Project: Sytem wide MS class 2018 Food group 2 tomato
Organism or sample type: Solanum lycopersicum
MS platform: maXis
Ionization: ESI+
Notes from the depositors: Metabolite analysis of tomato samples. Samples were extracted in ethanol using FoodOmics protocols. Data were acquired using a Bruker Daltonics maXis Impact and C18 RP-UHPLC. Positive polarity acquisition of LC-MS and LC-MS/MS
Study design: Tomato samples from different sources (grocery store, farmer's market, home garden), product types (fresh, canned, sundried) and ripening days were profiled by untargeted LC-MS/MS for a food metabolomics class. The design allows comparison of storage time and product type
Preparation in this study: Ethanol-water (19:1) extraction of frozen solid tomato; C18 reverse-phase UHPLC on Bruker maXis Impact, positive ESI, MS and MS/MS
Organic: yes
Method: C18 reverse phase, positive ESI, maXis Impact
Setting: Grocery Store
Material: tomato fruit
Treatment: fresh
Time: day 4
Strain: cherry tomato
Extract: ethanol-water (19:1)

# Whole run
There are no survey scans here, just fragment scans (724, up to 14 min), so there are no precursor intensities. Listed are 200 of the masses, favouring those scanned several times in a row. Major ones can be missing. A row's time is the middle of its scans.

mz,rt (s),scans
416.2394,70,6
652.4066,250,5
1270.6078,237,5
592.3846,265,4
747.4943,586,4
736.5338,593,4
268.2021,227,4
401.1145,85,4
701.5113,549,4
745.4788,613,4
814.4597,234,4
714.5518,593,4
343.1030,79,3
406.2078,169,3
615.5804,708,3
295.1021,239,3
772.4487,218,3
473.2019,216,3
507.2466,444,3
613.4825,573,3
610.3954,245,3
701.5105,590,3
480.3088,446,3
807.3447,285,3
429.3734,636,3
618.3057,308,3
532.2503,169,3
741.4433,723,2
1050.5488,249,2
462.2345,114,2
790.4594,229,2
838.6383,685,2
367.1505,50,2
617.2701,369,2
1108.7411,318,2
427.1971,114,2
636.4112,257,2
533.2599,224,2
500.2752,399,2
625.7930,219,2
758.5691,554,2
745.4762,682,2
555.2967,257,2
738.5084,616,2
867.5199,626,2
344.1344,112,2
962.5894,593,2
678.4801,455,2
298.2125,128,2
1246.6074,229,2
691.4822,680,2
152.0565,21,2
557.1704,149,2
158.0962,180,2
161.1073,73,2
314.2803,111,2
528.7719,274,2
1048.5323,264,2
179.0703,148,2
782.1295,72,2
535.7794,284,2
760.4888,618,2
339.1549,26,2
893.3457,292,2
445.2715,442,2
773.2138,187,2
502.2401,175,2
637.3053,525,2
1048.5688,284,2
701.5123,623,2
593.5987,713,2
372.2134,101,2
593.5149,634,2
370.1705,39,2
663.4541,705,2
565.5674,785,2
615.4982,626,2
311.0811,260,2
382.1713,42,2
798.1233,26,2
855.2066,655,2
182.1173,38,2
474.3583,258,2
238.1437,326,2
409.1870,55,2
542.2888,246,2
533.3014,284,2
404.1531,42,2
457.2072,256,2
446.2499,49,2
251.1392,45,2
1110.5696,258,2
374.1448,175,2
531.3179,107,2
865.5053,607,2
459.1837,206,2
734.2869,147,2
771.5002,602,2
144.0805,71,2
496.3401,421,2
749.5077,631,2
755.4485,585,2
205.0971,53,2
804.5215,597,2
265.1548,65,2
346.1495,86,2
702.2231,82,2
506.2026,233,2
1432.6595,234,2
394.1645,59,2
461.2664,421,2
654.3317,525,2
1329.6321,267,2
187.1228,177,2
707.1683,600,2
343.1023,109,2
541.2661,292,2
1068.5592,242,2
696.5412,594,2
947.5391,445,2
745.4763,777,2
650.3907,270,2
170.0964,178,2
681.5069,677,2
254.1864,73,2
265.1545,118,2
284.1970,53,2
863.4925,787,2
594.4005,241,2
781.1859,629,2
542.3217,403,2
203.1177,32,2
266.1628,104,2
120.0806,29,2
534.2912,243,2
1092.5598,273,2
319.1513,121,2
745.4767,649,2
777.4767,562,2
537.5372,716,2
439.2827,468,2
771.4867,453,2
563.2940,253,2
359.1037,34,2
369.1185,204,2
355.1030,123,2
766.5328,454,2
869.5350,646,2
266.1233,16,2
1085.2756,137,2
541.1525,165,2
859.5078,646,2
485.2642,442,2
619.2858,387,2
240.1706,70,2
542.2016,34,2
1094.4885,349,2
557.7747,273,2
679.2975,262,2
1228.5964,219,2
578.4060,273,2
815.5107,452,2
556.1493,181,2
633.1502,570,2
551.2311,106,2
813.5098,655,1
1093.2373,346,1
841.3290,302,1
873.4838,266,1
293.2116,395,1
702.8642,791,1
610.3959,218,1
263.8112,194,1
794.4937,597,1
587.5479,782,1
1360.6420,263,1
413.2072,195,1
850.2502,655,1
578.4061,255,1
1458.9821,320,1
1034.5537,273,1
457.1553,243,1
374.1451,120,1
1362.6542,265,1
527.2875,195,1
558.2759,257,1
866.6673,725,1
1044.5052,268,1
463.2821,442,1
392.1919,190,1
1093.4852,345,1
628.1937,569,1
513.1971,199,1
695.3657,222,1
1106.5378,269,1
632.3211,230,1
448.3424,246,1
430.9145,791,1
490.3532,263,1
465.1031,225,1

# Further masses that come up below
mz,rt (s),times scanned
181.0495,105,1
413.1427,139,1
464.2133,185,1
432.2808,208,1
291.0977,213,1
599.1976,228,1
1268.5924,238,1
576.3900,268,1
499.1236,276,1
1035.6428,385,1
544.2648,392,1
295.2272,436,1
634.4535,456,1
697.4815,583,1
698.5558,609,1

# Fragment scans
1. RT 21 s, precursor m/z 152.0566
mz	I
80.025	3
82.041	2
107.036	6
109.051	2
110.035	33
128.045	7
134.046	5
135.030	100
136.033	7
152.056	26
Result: [M+H]+ of guanine (C5H5N5O); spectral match. Nc1nc(O)c2[nH]cnc2n1 Ambiguous: Isoguanine (Nc1nc(=O)[nH]c2nc[nH]c12) fits too. Compound class: Organoheterocyclic compounds > Imidazopyrimidines.
Assigned peaks:
m/z 152.056 C5H6N5O+ precursor
m/z 135.030 C5H3N4O+ loss of NH3
m/z 134.046 C5H4N5+ loss of H2O
m/z 110.035 C4H4N3O+ loss of CH2N2
m/z 109.051 C4H5N4+ loss of HNCO

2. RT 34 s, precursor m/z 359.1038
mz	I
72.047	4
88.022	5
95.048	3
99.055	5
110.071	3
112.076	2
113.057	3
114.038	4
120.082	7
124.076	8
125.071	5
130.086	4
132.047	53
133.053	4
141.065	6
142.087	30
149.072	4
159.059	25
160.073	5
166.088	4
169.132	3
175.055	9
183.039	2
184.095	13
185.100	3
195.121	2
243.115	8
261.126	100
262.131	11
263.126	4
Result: [M+H]+ of C11H23N2O7PS, probably Phosphopantetheine, CC(C)(COP(=O)(O)O)C(O)C(=O)NCCC(=O)NCCS. Estimated probability 0.80. Class: Organic phosphoric acids and derivatives.
Assigned peaks:
m/z 261.126 C11H21N2O3S+ (piece *CC(C)(C)C(O)C(=O)NCCC(=O)NCCS)
m/z 159.059 C6H11N2OS+
m/z 142.087 C7H12NO2+
m/z 141.065 C6H9N2O2+
m/z 130.086 C6H12NO2+
m/z 125.071 C6H9N2O+
m/z 124.076 C7H10NO+
m/z 120.082 C8H10N+
m/z 99.055 C4H7N2O+
m/z 88.022 C3H6NS+
Possible structures for C11H23N2O7PS [M+H]+ (probability):
0.80 Phosphopantetheine, CC(C)(COP(=O)(O)O)C(O)C(=O)NCCC(=O)NCCS
0.20 other

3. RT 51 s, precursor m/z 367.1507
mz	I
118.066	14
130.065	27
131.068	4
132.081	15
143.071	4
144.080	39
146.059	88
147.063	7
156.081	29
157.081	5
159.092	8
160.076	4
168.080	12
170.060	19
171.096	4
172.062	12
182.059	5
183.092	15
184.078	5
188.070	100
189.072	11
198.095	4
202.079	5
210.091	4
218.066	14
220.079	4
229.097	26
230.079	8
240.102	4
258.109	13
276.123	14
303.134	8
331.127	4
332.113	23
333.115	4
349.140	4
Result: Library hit: 1-beta-D-Glucopyranosyl-L-tryptophan; C17H22N2O7; [M+H]+; NC(Cc1cn(C2OC(CO)C(O)C(O)C2O)c2ccccc12)C(=O)O. Stereochemistry is not determined. (Nucleosides, nucleotides, and analogues / Nucleoside and nucleotide analogues).
Assigned peaks:
m/z 332.113 C17H18NO6+ loss of H2O + NH3
m/z 303.134 C16H19N2O4+ loss of CH2O2 + H2O
m/z 276.123 C15H18NO4+ loss of C2H5NO3
m/z 258.109 C12H18O6+•
m/z 240.102 C15H14NO2+
m/z 229.097 C13H13N2O2+
m/z 218.066 C8H12NO6+
m/z 210.091 C14H12NO+
m/z 188.070 C11H10NO2+
m/z 183.092 C12H11N2+
m/z 182.059 C12H8NO+
m/z 172.062 C10H8N2O+•
m/z 170.060 C11H8NO+
m/z 168.080 C12H10N+
m/z 160.076 C10H10NO+
m/z 159.092 C10H11N2+ tryptophan immonium
m/z 156.081 C11H10N+
m/z 146.059 C9H8NO+
m/z 144.080 C10H10N+
m/z 143.071 C7H11O3+
m/z 132.081 C9H10N+
m/z 130.065 C9H8N+ indolylmethyl (quinolinium)
m/z 118.066 C8H8N+

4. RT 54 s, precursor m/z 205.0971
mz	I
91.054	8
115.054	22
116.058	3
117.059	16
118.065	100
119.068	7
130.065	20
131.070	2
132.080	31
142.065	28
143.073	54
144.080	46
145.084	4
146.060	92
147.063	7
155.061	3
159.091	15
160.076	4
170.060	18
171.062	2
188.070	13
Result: Level 2: Tryptophan | C11H12N2O2 | [M+H]+ | NC(Cc1c[nH]c2ccccc12)C(=O)O No standard was run, so an isomer is possible. Class: Organoheterocyclic compounds > Indoles and derivatives.
Assigned peaks:
m/z 188.070 C11H10NO2+ loss of NH3
m/z 170.060 C11H8NO+ loss of H2O + NH3
m/z 159.091 C10H11N2+ tryptophan immonium
m/z 146.060 C9H8NO+ loss of C2H5NO
m/z 144.080 C10H10N+ loss of CH3NO2
m/z 143.073 C10H9N+•
m/z 142.065 C10H8N+ loss of CH5NO2
m/z 132.080 C9H10N+ (piece *Cc1c[nH]c2ccccc12)
m/z 130.065 C9H8N+ indolylmethyl (quinolinium)
m/z 118.065 C8H8N+ (piece *c1c[nH]c2ccccc12)
m/z 115.054 C9H7+ loss of C2H6N2O2
m/z 91.054 C7H7+

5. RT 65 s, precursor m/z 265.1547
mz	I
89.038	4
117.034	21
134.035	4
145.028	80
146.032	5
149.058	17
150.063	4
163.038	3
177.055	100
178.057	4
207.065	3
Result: [M+H]+ of Feruloylputrescine (C14H20N2O3); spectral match. COc1cc(C=CC(=O)NCCCCN)ccc1O. Compound class: Phenylpropanoids and polyketides > Cinnamic acids and derivatives.
Assigned peaks:
m/z 177.055 C10H9O3+ feruloyl acylium
m/z 145.028 C9H5O2+
m/z 117.034 C8H5O+
m/z 89.038 C7H5+

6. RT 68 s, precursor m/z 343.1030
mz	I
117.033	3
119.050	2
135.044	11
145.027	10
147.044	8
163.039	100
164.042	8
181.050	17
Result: Tentatively Caffeic acid hexoside, O=C(C=Cc1ccc(O)c(O)c1)OC1OC(CO)C(O)C(O)C1O or a related isomer (C15H18O9, [M+H]+). Estimated probability 0.60. Class: Cinnamic acids and derivatives.
Assigned peaks:
m/z 181.050 C9H9O4+
m/z 163.039 C9H7O3+
m/z 147.044 C9H7O2+
m/z 135.044 C8H7O2+

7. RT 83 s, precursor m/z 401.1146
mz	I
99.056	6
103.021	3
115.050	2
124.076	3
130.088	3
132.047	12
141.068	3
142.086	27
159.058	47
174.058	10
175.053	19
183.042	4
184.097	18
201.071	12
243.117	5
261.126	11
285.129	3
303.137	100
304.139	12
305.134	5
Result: [M+H]+ of C13H25N2O8PS; best candidate, uncertain: S-acetylphosphopantotheine, CC(=O)SCCNC(=O)CCNC(=O)C(O)C(C)(C)COP(=O)(O)O. Estimated probability 0.69. Class: Carboxylic acids and derivatives.
Assigned peaks:
m/z 303.137 C13H23N2O4S+ loss of H3PO4
m/z 184.097 C9H14NO3+
m/z 175.053 C6H11N2O2S+
m/z 174.058 C7H12NO2S+
m/z 159.058 C6H11N2OS+
m/z 142.086 C7H12NO2+
m/z 132.047 C5H10NOS+
m/z 99.056 C4H7N2O+
Possible structures for C13H25N2O8PS [M+H]+ (probability):
0.69 S-acetylphosphopantotheine, CC(=O)SCCNC(=O)CCNC(=O)C(O)C(C)(C)COP(=O)(O)O
0.31 other

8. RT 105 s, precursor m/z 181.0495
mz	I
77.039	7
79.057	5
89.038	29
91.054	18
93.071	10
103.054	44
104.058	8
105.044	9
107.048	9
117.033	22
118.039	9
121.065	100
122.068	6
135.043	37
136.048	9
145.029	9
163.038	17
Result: [M+H]+ of C9H8O4; best candidate, uncertain: Caffeic acid, O=C(O)C=Cc1ccc(O)c(O)c1. Estimated probability 0.51.
Assigned peaks:
m/z 163.038 C9H7O3+ loss of H2O
m/z 135.043 C8H7O2+ loss of CH2O2
m/z 117.033 C8H5O+ loss of CH2O2 + H2O
m/z 107.048 C7H7O+ loss of C2H2O3
m/z 103.054 C8H7+ loss of CH2O4
m/z 93.071 C7H9+ loss of C2O4
m/z 91.054 C7H7+ loss of C2H2O4
m/z 89.038 C7H5+ loss of C2H4O4
m/z 77.039 C6H5+
Possible structures for C9H8O4 [M+H]+ (probability):
0.51 Caffeic acid, O=C(O)C=Cc1ccc(O)c(O)c1
0.49 other

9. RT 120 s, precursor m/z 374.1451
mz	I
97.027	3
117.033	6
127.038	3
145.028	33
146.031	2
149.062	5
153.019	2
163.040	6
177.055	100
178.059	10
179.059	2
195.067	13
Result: Tentatively COc1cc(C=CC(=O)O)ccc1OC1OC(CO)C(O)C(O)C1O or a related isomer (C16H20O9, [M+NH4]+). Estimated probability 0.53. Class: Organooxygen compounds.
Assigned peaks:
m/z 195.067 C13H9NO+•
m/z 177.055 C10H9O3+
m/z 145.028 C9H5O2+
m/z 117.033 C8H5O+
Possible structures for C16H20O9 [M+NH4]+ (probability):
0.36 COc1cc(C=CC(=O)O)ccc1OC1OC(CO)C(O)C(O)C1O
0.12 Feruloyl Hexoside, COc1cc(C=CC(=O)OC2OC(CO)C(O)C(O)C2O)ccc1O
0.52 other

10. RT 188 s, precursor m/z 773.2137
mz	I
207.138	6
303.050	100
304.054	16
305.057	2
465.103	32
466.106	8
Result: Tentatively CC1OC(OCC2OC(Oc3cc(O)c4c(=O)c(OC5OC(CO)C(O)C(O)C5O)c(-c5ccc(O)c(O)c5)oc4c3)C(O)C(O)C2O)C(O)C(O)C1O or a related isomer (C33H40O21, [M+H]+). Estimated probability 0.53. Class: Flavonoids.
Assigned peaks:
m/z 465.103 C21H21O12+
m/z 303.050 C15H11O7+
m/z 207.138 C13H19O2+

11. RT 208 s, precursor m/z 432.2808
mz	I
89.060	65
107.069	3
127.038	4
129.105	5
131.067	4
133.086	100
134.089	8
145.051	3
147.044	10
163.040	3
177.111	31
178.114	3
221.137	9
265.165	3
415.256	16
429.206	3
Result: [M+NH4]+ of C18H38O10, probably Nonaethylene glycol, OCCOCCOCCOCCOCCOCCOCCOCCOCCO. Estimated probability 0.86. Class: Organooxygen compounds.
Assigned peaks:
m/z 177.111 C8H17O4+ (piece *CCOCCOCCOCCO)
m/z 147.044 C9H7O2+
m/z 133.086 C6H13O3+ (piece *CCOCCOCCO)
m/z 89.060 C4H9O2+ (piece *CCOCCO)
Possible structures for C18H38O10 [M+NH4]+ (probability):
0.86 Nonaethylene glycol, OCCOCCOCCOCCOCCOCCOCCOCCOCCO
0.14 other

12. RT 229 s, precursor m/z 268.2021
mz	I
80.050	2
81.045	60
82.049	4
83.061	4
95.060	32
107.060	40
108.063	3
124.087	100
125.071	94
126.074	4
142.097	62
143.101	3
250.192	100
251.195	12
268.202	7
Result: [M+H]+ of C14H25N3O2; best candidate, uncertain: CCCCCCCC(=O)NC(CO)Cc1cnc[nH]1. Estimated probability 0.64. Class: Fatty Acyls.
Assigned peaks:
m/z 268.202 C14H26N3O2+ precursor
m/z 250.192 C14H24N3O+ loss of H2O
m/z 142.097 C6H12N3O+
m/z 125.071 C6H9N2O+
m/z 124.087 C6H10N3+
m/z 107.060 C6H7N2+
m/z 95.060 C5H7N2+
m/z 81.045 C4H5N2+
Possible structures for C14H25N3O2 [M+H]+ (probability):
0.64 CCCCCCCC(=O)NC(CO)Cc1cnc[nH]1
0.36 other

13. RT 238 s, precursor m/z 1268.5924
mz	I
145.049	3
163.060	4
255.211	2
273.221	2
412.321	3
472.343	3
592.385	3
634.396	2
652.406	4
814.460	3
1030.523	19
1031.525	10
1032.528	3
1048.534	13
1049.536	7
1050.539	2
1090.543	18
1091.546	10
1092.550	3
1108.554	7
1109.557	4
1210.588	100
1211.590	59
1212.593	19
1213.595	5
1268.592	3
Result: Tentatively CC(=O)OC1CC(COC2OC(CO)C(O)C(O)C2O)CNC12OC1CC3C4CCC5CC(OC6OC(CO)C(OC7OC(CO)C(OC8OC=C(O)C(O)C8O)C(O)C7OC7OC(CO)C(O)C(O)C7O)C(O)C6O)CCC5(C)C4CCC3(C)C1C2C or a related isomer (C58H93NO29, [M+H]+). Estimated probability 0.67.
Assigned peaks:
m/z 1268.592 C58H94NO29+ precursor
m/z 1211.590 C56H93NO27+•
m/z 1210.588 C56H92NO27+ loss of C2H2O2
m/z 1091.546 C49H87O26+
m/z 1049.536 C47H85O25+
m/z 1031.525 C47H83O24+

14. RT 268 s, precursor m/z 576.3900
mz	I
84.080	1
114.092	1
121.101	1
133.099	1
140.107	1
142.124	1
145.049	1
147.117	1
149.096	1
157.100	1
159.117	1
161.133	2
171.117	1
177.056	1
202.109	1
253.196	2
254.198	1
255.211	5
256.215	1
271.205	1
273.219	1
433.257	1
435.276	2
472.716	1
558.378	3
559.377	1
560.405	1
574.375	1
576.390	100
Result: Tentatively 3beta-{O-glucopyranosyloxy}-22alphaN-spirosol-5-ene, CC1CCC2(NC1)OC1CC3C4CC=C5CC(OC6OC(CO)C(O)C(O)C6O)CCC5(C)C4CCC3(C)C1C2C or a related isomer (C33H53NO7, [M+H]+). Estimated probability 0.51. Class: Steroids and steroid derivatives. This scan alone may not settle the call.
Assigned peaks:
m/z 576.390 C33H54NO7+ precursor
m/z 558.378 C33H52NO6+ loss of H2O
m/z 433.257 C25H37O6+
m/z 271.205 C19H27O+
m/z 255.211 C19H27+
m/z 177.056 C13H7N+•
m/z 171.117 C13H15+
m/z 161.133 C12H17+
m/z 159.117 C12H15+
m/z 157.100 C12H13+
m/z 149.096 C10H13O+
m/z 147.117 C11H15+
m/z 145.049 C6H9O4+
m/z 140.107 C8H14NO+
m/z 121.101 C9H13+
m/z 84.080 C5H10N+

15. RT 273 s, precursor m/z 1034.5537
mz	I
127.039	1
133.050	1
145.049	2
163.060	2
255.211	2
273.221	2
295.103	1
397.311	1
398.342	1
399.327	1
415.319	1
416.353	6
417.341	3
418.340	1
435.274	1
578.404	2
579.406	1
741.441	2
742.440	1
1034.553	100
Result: Tomatine, CC1CCC2(NC1)OC1CC3C4CCC5CC(OC6OC(CO)C(OC7OC(CO)C(O)C(OC8OCC(O)C(O)C8O)C7OC7OC(CO)C(O)C(O)C7O)C(O)C6O)CCC5(C)C4CCC3(C)C1C2C or a close isomer (C50H83NO21, [M+H]+). Estimated probability 0.96. Class: Steroids and steroid derivatives.
Assigned peaks:
m/z 1034.553 C50H84NO21+ precursor
m/z 741.441 C39H65O13+
m/z 578.404 C33H56NO7+
m/z 435.274 C25H39O6+
m/z 416.353 C27H46NO2+
m/z 415.319 C27H43O3+
m/z 399.327 C27H43O2+
m/z 398.342 C27H44NO+
m/z 397.311 C27H41O2+
m/z 295.103 C11H19O9+
m/z 273.221 C19H29O+
m/z 255.211 C19H27+
m/z 163.060 C6H11O5+
m/z 145.049 C6H9O4+
m/z 133.050 C5H9O4+
m/z 127.039 C6H7O3+
Possible structures for C50H83NO21 [M+H]+ (probability):
0.41 Tomatine, CC1CCC2(NC1)OC1CC3C4CCC5CC(OC6OC(CO)C(OC7OC(CO)C(O)C(OC8OCC(O)C(O)C8O)C7OC7OC(CO)C(O)C(O)C7O)C(O)C6O)CCC5(C)C4CCC3(C)C1C2C
0.19 CC1CCC2(NC1)OC1CC3C4CCC5CC(OC6OC(CO)C(OC7OC(CO)C(OC8OCC(O)C(O)C8O)C(O)C7OC7OC(CO)C(O)C(O)C7O)C(O)C6O)CCC5(C)C4CCC3(C)C1C2C
0.40 other

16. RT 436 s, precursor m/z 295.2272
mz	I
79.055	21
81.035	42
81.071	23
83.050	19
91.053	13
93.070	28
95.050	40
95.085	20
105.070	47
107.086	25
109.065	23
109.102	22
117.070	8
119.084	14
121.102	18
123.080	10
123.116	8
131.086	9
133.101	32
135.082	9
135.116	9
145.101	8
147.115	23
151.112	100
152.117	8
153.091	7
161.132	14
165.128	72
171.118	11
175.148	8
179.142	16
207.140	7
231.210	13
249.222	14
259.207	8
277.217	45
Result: Likely the lipid FA 18:3;O (C18H30O3, [M+H]+). Estimated probability 0.70.
Assigned peaks:
m/z 277.217 C18H29O2+ loss of H2O
m/z 249.222 C17H29O+ loss of CH2O2
m/z 231.210 C17H27+ loss of CH2O2 + H2O
m/z 179.142 C12H19O+
m/z 175.148 C13H19+
m/z 165.128 C11H17O+
m/z 161.132 C12H17+
m/z 153.091 C9H13O2+
m/z 151.112 C10H15O+
m/z 145.101 C11H13+
m/z 135.116 C10H15+
m/z 133.101 C10H13+
m/z 131.086 C10H11+
m/z 123.116 C9H15+
m/z 123.080 C8H11O+
m/z 119.084 C9H11+
m/z 117.070 C9H9+
m/z 109.102 C8H13+
m/z 109.065 C7H9O+
m/z 107.086 C8H11+
m/z 105.070 C8H9+
m/z 95.085 C7H11+
m/z 95.050 C6H7O+
m/z 93.070 C7H9+
m/z 91.053 C7H7+
m/z 83.050 C5H7O+

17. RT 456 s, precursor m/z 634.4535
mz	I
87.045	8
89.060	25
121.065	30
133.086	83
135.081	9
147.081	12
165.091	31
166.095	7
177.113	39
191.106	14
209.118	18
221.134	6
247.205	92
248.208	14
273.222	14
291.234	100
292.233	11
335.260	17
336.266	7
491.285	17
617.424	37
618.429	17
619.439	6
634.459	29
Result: [M+NH4]+ of C33H60O10; best candidate, uncertain: Nonoxynol-9, CCCCCCCCCc1ccc(OCCOCCOCCOCCOCCOCCOCCOCCOCCO)cc1. Estimated probability 0.54. Class: Phenol ethers.
Assigned peaks:
m/z 634.459 C33H64NO10+ precursor
m/z 617.424 C33H61O10+ loss of NH3
m/z 491.285 C24H43O10+
m/z 335.260 C24H33N+•
m/z 273.222 C19H29O+
m/z 247.205 C17H27O+
m/z 209.118 C12H17O3+
m/z 191.106 C12H15O2+
m/z 165.091 C10H13O2+
m/z 147.081 C10H11O+
m/z 135.081 C9H11O+
m/z 133.086 C6H13O3+
m/z 121.065 C8H9O+
m/z 89.060 C4H9O2+
m/z 87.045 C4H7O2+
Possible structures for C33H60O10 [M+NH4]+ (probability):
0.54 Nonoxynol-9, CCCCCCCCCc1ccc(OCCOCCOCCOCCOCCOCCOCCOCCOCCO)cc1
0.07 CCC(C)CCC(CC)c1ccc(OCCOCCOCCOCCOCCOCCOCCOCCOCCO)cc1
0.06 CCC(C)CC(C)(CC)c1ccc(OCCOCCOCCOCCOCCOCCOCCOCCOCCO)cc1
0.05 CCCCCCC(C)(C)c1ccc(OCCOCCOCCOCCOCCOCCOCCOCCOCCO)cc1
0.28 other

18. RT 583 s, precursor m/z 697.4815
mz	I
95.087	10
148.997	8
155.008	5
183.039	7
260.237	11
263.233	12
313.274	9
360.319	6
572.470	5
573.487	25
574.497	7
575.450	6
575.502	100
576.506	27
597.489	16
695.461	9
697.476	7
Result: Tentatively the lipid PA 36:4 (C39H69O8P, [M+H]+). This ion alone may not settle the call. Estimated probability 0.69.
Assigned peaks:
m/z 697.476 C39H70O8P+ precursor
m/z 597.489 C39H65O4+
m/z 575.502 C37H67O4+
m/z 573.487 C37H65O4+
m/z 313.274 C19H37O3+

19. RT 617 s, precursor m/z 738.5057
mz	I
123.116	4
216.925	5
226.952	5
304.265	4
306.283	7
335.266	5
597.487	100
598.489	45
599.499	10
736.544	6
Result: PE 36:5, C41H72NO8P, [M+H]+; phosphatidylethanolamine by its class-specific fragments. Sum composition; the individual chains are not resolved.
Assigned peaks:
m/z 597.487 C39H65O4+
m/z 123.116 C9H15+

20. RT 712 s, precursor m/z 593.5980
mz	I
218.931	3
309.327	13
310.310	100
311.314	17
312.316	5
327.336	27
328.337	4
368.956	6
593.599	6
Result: Likely CCCCCCCCCCCCCCCCCC(=O)NCCNC(=O)CCCCCCCCCCCCCCCCC or a close isomer (C38H76N2O2, [M+H]+). Estimated probability 0.75. Class: Fatty Acyls.
Assigned peaks:
m/z 593.599 C38H77N2O2+ precursor
m/z 327.336 C20H43N2O+
m/z 310.310 C20H40NO+
m/z 309.327 C20H41N2+

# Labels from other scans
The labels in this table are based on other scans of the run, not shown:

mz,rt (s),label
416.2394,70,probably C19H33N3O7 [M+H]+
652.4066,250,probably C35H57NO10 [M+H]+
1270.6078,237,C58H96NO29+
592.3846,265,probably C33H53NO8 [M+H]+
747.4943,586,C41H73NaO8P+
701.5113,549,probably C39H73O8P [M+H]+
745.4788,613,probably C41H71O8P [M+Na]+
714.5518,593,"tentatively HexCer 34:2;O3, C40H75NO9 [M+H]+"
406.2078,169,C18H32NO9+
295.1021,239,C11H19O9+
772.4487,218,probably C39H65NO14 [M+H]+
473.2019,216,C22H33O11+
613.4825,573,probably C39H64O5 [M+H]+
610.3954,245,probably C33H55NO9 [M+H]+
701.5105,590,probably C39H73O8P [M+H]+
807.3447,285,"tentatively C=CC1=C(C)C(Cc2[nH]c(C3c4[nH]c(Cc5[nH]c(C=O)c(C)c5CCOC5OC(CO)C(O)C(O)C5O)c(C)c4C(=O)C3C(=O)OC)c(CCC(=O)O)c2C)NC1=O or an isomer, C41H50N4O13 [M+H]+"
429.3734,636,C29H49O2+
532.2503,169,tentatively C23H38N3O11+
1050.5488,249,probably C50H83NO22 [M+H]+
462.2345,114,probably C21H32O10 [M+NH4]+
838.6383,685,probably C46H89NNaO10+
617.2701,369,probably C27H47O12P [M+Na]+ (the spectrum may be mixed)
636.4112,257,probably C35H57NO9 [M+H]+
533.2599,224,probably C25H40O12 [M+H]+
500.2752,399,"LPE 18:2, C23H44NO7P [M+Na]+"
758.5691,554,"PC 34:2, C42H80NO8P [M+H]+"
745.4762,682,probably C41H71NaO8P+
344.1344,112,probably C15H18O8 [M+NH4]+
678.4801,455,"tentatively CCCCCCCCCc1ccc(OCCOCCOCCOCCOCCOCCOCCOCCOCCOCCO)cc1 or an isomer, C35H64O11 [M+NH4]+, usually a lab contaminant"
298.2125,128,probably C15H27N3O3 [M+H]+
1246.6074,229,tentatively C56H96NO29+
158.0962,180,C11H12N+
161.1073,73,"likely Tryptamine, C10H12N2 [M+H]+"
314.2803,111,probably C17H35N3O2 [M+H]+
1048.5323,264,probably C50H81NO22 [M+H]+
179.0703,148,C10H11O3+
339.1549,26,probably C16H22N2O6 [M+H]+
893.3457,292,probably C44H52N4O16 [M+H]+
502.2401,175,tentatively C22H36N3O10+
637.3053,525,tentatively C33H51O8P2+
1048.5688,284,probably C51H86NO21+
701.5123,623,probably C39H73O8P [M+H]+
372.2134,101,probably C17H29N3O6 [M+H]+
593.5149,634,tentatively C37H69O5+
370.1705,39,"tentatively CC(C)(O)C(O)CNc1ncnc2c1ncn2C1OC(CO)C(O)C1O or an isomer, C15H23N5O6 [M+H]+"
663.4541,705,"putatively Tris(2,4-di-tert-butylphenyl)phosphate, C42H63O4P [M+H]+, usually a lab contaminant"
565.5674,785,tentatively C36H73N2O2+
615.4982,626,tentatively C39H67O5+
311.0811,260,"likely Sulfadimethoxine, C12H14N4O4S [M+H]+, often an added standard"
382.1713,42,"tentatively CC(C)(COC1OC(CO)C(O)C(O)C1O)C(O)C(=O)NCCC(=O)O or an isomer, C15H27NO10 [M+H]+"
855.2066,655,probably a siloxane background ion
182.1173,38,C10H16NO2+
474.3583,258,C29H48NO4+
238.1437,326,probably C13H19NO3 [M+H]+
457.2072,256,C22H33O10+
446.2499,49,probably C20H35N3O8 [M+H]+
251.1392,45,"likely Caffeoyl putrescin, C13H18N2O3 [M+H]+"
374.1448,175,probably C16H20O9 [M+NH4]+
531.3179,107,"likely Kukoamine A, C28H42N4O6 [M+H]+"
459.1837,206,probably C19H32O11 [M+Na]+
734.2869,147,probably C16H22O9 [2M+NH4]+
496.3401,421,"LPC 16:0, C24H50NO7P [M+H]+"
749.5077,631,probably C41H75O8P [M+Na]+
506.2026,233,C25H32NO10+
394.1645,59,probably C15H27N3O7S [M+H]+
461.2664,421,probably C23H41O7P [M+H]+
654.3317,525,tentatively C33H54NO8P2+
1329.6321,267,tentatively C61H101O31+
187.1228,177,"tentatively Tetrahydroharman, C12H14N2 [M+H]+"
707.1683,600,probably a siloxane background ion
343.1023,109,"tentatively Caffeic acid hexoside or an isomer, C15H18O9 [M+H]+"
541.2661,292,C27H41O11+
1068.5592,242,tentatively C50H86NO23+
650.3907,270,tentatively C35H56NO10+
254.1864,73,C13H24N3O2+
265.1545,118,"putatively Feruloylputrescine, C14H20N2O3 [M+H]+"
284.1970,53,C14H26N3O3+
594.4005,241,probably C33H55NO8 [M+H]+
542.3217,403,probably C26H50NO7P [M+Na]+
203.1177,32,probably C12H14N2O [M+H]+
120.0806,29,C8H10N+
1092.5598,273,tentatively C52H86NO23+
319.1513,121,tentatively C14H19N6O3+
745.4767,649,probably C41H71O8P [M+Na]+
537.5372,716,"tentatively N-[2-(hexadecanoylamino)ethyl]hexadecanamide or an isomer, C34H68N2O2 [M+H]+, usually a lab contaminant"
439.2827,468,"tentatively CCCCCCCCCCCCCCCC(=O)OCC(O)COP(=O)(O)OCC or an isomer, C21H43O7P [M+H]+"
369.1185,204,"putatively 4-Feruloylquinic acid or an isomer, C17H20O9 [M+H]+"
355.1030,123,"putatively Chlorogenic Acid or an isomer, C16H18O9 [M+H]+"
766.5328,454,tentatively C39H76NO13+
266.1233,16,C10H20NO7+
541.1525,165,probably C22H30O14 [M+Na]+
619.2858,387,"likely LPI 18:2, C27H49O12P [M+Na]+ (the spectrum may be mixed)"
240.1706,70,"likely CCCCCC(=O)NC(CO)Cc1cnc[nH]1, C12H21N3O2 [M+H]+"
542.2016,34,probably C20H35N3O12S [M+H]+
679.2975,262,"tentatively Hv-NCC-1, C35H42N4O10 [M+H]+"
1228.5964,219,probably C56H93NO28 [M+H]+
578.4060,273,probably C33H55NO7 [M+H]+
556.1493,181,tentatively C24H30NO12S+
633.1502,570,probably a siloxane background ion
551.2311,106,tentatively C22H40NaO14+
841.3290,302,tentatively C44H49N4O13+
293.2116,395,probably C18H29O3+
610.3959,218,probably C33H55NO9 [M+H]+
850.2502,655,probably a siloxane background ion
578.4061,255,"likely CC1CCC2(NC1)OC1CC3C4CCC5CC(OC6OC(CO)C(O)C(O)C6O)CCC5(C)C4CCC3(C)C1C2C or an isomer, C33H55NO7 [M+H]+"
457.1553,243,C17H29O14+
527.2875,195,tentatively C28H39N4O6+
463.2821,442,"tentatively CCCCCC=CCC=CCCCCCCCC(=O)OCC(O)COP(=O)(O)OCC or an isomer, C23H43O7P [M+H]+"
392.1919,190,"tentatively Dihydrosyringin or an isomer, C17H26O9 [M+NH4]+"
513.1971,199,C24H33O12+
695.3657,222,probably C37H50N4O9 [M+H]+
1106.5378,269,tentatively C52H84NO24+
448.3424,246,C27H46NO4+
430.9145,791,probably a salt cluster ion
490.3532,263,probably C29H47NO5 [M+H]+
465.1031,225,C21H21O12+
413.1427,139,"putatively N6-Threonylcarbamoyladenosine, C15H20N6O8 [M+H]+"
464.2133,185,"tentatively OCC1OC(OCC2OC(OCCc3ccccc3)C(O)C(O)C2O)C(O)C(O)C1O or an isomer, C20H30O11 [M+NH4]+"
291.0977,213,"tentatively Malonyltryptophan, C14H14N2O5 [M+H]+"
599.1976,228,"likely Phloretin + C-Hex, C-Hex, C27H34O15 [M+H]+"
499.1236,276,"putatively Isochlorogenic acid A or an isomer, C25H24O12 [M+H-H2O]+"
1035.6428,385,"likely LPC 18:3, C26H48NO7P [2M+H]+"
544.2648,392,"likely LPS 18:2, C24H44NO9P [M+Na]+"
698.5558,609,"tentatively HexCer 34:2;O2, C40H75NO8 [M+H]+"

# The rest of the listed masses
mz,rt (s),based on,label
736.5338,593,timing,probably [M+Na]+ of the molecule that gives 714.5518 (tentatively HexCer 34:2;O3)
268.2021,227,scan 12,"tentatively CCCCCCCC(=O)NC(CO)Cc1cnc[nH]1, C14H25N3O2 [M+H]+"
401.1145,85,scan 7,"tentatively S-acetylphosphopantotheine, C13H25N2O8PS [M+H]+"
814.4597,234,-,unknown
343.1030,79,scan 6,"tentatively Caffeic acid hexoside or an isomer, C15H18O9 [M+H]+"
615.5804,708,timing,"probably [M+Na]+ of the molecule that gives 593.5987 (C38H76N2O2), usually a lab contaminant"
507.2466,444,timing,probably [M+2Na-H]+ of the molecule that gives 463.2821 (tentatively CCCCCC=CCC=CCCCCCCCC(=O)OCC(O)COP(=O)(O)OCC or an isomer)
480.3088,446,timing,probably [M+NH4]+ of the molecule that gives 463.2821 (tentatively CCCCCC=CCC=CCCCCCCCC(=O)OCC(O)COP(=O)(O)OCC or an isomer)
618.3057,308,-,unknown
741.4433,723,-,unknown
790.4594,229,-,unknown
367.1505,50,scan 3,"putatively 1-beta-D-Glucopyranosyl-L-tryptophan, C17H22N2O7 [M+H]+"
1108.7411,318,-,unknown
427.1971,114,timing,probably [M+H-H2O]+ of the molecule that gives 462.2345 (C21H32O10)
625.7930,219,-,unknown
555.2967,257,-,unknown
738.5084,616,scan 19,"PE 36:5, C41H72NO8P [M+H]+"
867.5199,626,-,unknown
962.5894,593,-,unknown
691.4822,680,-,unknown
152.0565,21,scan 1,"putatively guanine or an isomer, C5H5N5O [M+H]+"
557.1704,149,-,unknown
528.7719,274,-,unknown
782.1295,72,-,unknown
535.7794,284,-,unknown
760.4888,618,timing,probably [M+Na]+ of the molecule that gives 738.5084 (PE 36:5)
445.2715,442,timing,probably [M+H-H2O]+ of the molecule that gives 463.2821 (tentatively CCCCCC=CCC=CCCCCCCCC(=O)OCC(O)COP(=O)(O)OCC or an isomer)
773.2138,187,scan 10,"tentatively CC1OC(OCC2OC(Oc3cc(O)c4c(=O)c(OC5OC(CO)C(O)C(O)C5O)c(-c5ccc(O)c(O)c5)oc4c3)C(O)C(O)C2O)C(O)C(O)C1O or an isomer, C33H40O21 [M+H]+"
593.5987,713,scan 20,"likely CCCCCCCCCCCCCCCCCC(=O)NCCNC(=O)CCCCCCCCCCCCCCCCC or an isomer, C38H76N2O2 [M+H]+, usually a lab contaminant"
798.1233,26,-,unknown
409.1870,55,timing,probably [2M+H]+ of the molecule that gives 205.0971 (putatively Tryptophan)
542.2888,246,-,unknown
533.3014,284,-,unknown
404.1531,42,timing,probably [M+Na]+ of the molecule that gives 382.1713 (C15H27NO10)
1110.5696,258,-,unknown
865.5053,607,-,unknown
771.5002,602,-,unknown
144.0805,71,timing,probably [M+H-NH3]+ of the molecule that gives 161.1073 (likely Tryptamine)
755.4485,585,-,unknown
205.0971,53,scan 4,"putatively Tryptophan, C11H12N2O2 [M+H]+"
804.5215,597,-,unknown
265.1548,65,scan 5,"putatively Feruloylputrescine, C14H20N2O3 [M+H]+"
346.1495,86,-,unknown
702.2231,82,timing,probably [2M+NH4]+ of the molecule that gives 343.1030 (tentatively Caffeic acid hexoside or an isomer)
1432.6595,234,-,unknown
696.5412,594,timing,probably [M+H-H2O]+ of the molecule that gives 714.5518 (tentatively HexCer 34:2;O3)
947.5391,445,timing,probably [2M+Na]+ of the molecule that gives 463.2821 (tentatively CCCCCC=CCC=CCCCCCCCC(=O)OCC(O)COP(=O)(O)OCC or an isomer)
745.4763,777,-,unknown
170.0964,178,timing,probably [M+H-NH3]+ of the molecule that gives 187.1228 (tentatively Tetrahydroharman)
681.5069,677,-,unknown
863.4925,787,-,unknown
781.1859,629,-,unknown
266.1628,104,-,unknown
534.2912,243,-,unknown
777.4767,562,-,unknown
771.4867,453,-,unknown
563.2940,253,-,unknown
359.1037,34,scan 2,"likely Phosphopantetheine, C11H23N2O7PS [M+H]+"
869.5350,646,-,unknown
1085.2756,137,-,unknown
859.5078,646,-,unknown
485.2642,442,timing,probably [M+Na]+ of the molecule that gives 463.2821 (tentatively CCCCCC=CCC=CCCCCCCCC(=O)OCC(O)COP(=O)(O)OCC or an isomer)
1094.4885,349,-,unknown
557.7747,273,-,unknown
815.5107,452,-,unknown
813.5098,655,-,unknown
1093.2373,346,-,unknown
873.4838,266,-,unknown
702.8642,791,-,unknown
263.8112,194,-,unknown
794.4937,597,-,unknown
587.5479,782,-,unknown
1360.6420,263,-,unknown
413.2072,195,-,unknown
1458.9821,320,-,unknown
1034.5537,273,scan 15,"Tomatine or an isomer, C50H83NO21 [M+H]+"
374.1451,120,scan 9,"tentatively COc1cc(C=CC(=O)O)ccc1OC1OC(CO)C(O)C(O)C1O or an isomer, C16H20O9 [M+NH4]+"
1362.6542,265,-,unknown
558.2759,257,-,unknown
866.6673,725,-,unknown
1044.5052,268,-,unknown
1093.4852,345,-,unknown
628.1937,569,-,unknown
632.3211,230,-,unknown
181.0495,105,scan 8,"tentatively Caffeic acid, C9H8O4 [M+H]+"
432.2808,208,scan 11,"likely Nonaethylene glycol, C18H38O10 [M+NH4]+, usually a lab contaminant"
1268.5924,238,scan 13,"tentatively CC(=O)OC1CC(COC2OC(CO)C(O)C(O)C2O)CNC12OC1CC3C4CCC5CC(OC6OC(CO)C(OC7OC(CO)C(OC8OC=C(O)C(O)C8O)C(O)C7OC7OC(CO)C(O)C(O)C7O)C(O)C6O)CCC5(C)C4CCC3(C)C1C2C or an isomer, C58H93NO29 [M+H]+"
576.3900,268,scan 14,"tentatively 3beta-{O-glucopyranosyloxy}-22alphaN-spirosol-5-ene or an isomer, C33H53NO7 [M+H]+"
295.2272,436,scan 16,"likely FA 18:3;O, C18H30O3 [M+H]+"
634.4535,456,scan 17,"tentatively Nonoxynol-9, C33H60O10 [M+NH4]+, usually a lab contaminant"
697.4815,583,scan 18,"tentatively PA 36:4, C39H69O8P [M+H]+"

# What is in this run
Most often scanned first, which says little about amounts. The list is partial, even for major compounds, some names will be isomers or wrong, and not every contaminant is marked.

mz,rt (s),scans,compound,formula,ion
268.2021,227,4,tentatively CCCCCCCC(=O)NC(CO)Cc1cnc[nH]1,C14H25N3O2,[M+H]+
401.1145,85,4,tentatively S-acetylphosphopantotheine,C13H25N2O8PS,[M+H]+
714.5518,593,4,tentatively HexCer 34:2;O3,C40H75NO9,[M+H]+
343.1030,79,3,tentatively Caffeic acid hexoside or an isomer,C15H18O9,[M+H]+
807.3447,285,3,tentatively C=CC1=C(C)C(Cc2[nH]c(C3c4[nH]c(Cc5[nH]c(C=O)c(C)c5CCOC5OC(CO)C(O)C(O)C5O)c(C)c4C(=O)C3C(=O)OC)c(CCC(=O)O)c2C)NC1=O or an isomer,C41H50N4O13,[M+H]+
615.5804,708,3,"likely CCCCCCCCCCCCCCCCCC(=O)NCCNC(=O)CCCCCCCCCCCCCCCCC or an isomer, usually a lab contaminant",C38H76N2O2,probably [M+Na]+
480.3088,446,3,tentatively CCCCCC=CCC=CCCCCCCCC(=O)OCC(O)COP(=O)(O)OCC or an isomer,C23H43O7P,probably [M+NH4]+
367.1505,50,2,putatively 1-beta-D-Glucopyranosyl-L-tryptophan,C17H22N2O7,[M+H]+
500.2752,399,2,LPE 18:2,C23H44NO7P,[M+Na]+
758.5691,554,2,PC 34:2,C42H80NO8P,[M+H]+
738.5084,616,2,PE 36:5,C41H72NO8P,[M+H]+
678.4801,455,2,"tentatively CCCCCCCCCc1ccc(OCCOCCOCCOCCOCCOCCOCCOCCOCCOCCO)cc1 or an isomer, usually a lab contaminant",C35H64O11,[M+NH4]+
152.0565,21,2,putatively guanine or an isomer,C5H5N5O,[M+H]+
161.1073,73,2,likely Tryptamine,C10H12N2,[M+H]+
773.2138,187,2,tentatively CC1OC(OCC2OC(Oc3cc(O)c4c(=O)c(OC5OC(CO)C(O)C(O)C5O)c(-c5ccc(O)c(O)c5)oc4c3)C(O)C(O)C2O)C(O)C(O)C1O or an isomer,C33H40O21,[M+H]+
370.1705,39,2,tentatively CC(C)(O)C(O)CNc1ncnc2c1ncn2C1OC(CO)C(O)C1O or an isomer,C15H23N5O6,[M+H]+
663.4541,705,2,"putatively Tris(2,4-di-tert-butylphenyl)phosphate, usually a lab contaminant",C42H63O4P,[M+H]+
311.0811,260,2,"likely Sulfadimethoxine, often an added standard",C12H14N4O4S,[M+H]+
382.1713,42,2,tentatively CC(C)(COC1OC(CO)C(O)C(O)C1O)C(O)C(=O)NCCC(=O)O or an isomer,C15H27NO10,[M+H]+
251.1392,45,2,likely Caffeoyl putrescin,C13H18N2O3,[M+H]+
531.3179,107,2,likely Kukoamine A,C28H42N4O6,[M+H]+
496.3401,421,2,LPC 16:0,C24H50NO7P,[M+H]+
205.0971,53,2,putatively Tryptophan,C11H12N2O2,[M+H]+
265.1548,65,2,putatively Feruloylputrescine,C14H20N2O3,[M+H]+
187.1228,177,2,tentatively Tetrahydroharman,C12H14N2,[M+H]+
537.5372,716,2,"tentatively N-[2-(hexadecanoylamino)ethyl]hexadecanamide or an isomer, usually a lab contaminant",C34H68N2O2,[M+H]+
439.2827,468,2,tentatively CCCCCCCCCCCCCCCC(=O)OCC(O)COP(=O)(O)OCC or an isomer,C21H43O7P,[M+H]+
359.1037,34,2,likely Phosphopantetheine,C11H23N2O7PS,[M+H]+
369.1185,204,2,putatively 4-Feruloylquinic acid or an isomer,C17H20O9,[M+H]+
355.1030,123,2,putatively Chlorogenic Acid or an isomer,C16H18O9,[M+H]+
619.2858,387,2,likely LPI 18:2 (the spectrum may be mixed),C27H49O12P,[M+Na]+
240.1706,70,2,likely CCCCCC(=O)NC(CO)Cc1cnc[nH]1,C12H21N3O2,[M+H]+
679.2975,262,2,tentatively Hv-NCC-1,C35H42N4O10,[M+H]+
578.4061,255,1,likely CC1CCC2(NC1)OC1CC3C4CCC5CC(OC6OC(CO)C(O)C(O)C6O)CCC5(C)C4CCC3(C)C1C2C or an isomer,C33H55NO7,[M+H]+
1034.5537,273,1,Tomatine or an isomer,C50H83NO21,[M+H]+
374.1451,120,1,tentatively COc1cc(C=CC(=O)O)ccc1OC1OC(CO)C(O)C(O)C1O or an isomer,C16H20O9,[M+NH4]+
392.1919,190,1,tentatively Dihydrosyringin or an isomer,C17H26O9,[M+NH4]+
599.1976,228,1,"likely Phloretin + C-Hex, C-Hex",C27H34O15,[M+H]+
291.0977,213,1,tentatively Malonyltryptophan,C14H14N2O5,[M+H]+
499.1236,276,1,putatively Isochlorogenic acid A or an isomer,C25H24O12,[M+H-H2O]+
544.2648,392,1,likely LPS 18:2,C24H44NO9P,[M+Na]+
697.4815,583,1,tentatively PA 36:4,C39H69O8P,[M+H]+
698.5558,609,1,tentatively HexCer 34:2;O2,C40H75NO8,[M+H]+
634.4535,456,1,"tentatively Nonoxynol-9, usually a lab contaminant",C33H60O10,[M+NH4]+
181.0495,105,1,tentatively Caffeic acid,C9H8O4,[M+H]+
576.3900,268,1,tentatively 3beta-{O-glucopyranosyloxy}-22alphaN-spirosol-5-ene or an isomer,C33H53NO7,[M+H]+
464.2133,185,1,tentatively OCC1OC(OCC2OC(OCCc3ccccc3)C(O)C(O)C2O)C(O)C(O)C1O or an isomer,C20H30O11,[M+NH4]+
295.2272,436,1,likely FA 18:3;O,C18H30O3,[M+H]+
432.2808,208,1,"likely Nonaethylene glycol, usually a lab contaminant",C18H38O10,[M+NH4]+
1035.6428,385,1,likely LPC 18:3,C26H48NO7P,[2M+H]+
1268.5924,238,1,tentatively CC(=O)OC1CC(COC2OC(CO)C(O)C(O)C2O)CNC12OC1CC3C4CCC5CC(OC6OC(CO)C(OC7OC(CO)C(OC8OC=C(O)C(O)C8O)C(O)C7OC7OC(CO)C(O)C(O)C7O)C(O)C6O)CCC5(C)C4CCC3(C)C1C2C or an isomer,C58H93NO29,[M+H]+
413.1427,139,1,putatively N6-Threonylcarbamoyladenosine,C15H20N6O8,[M+H]+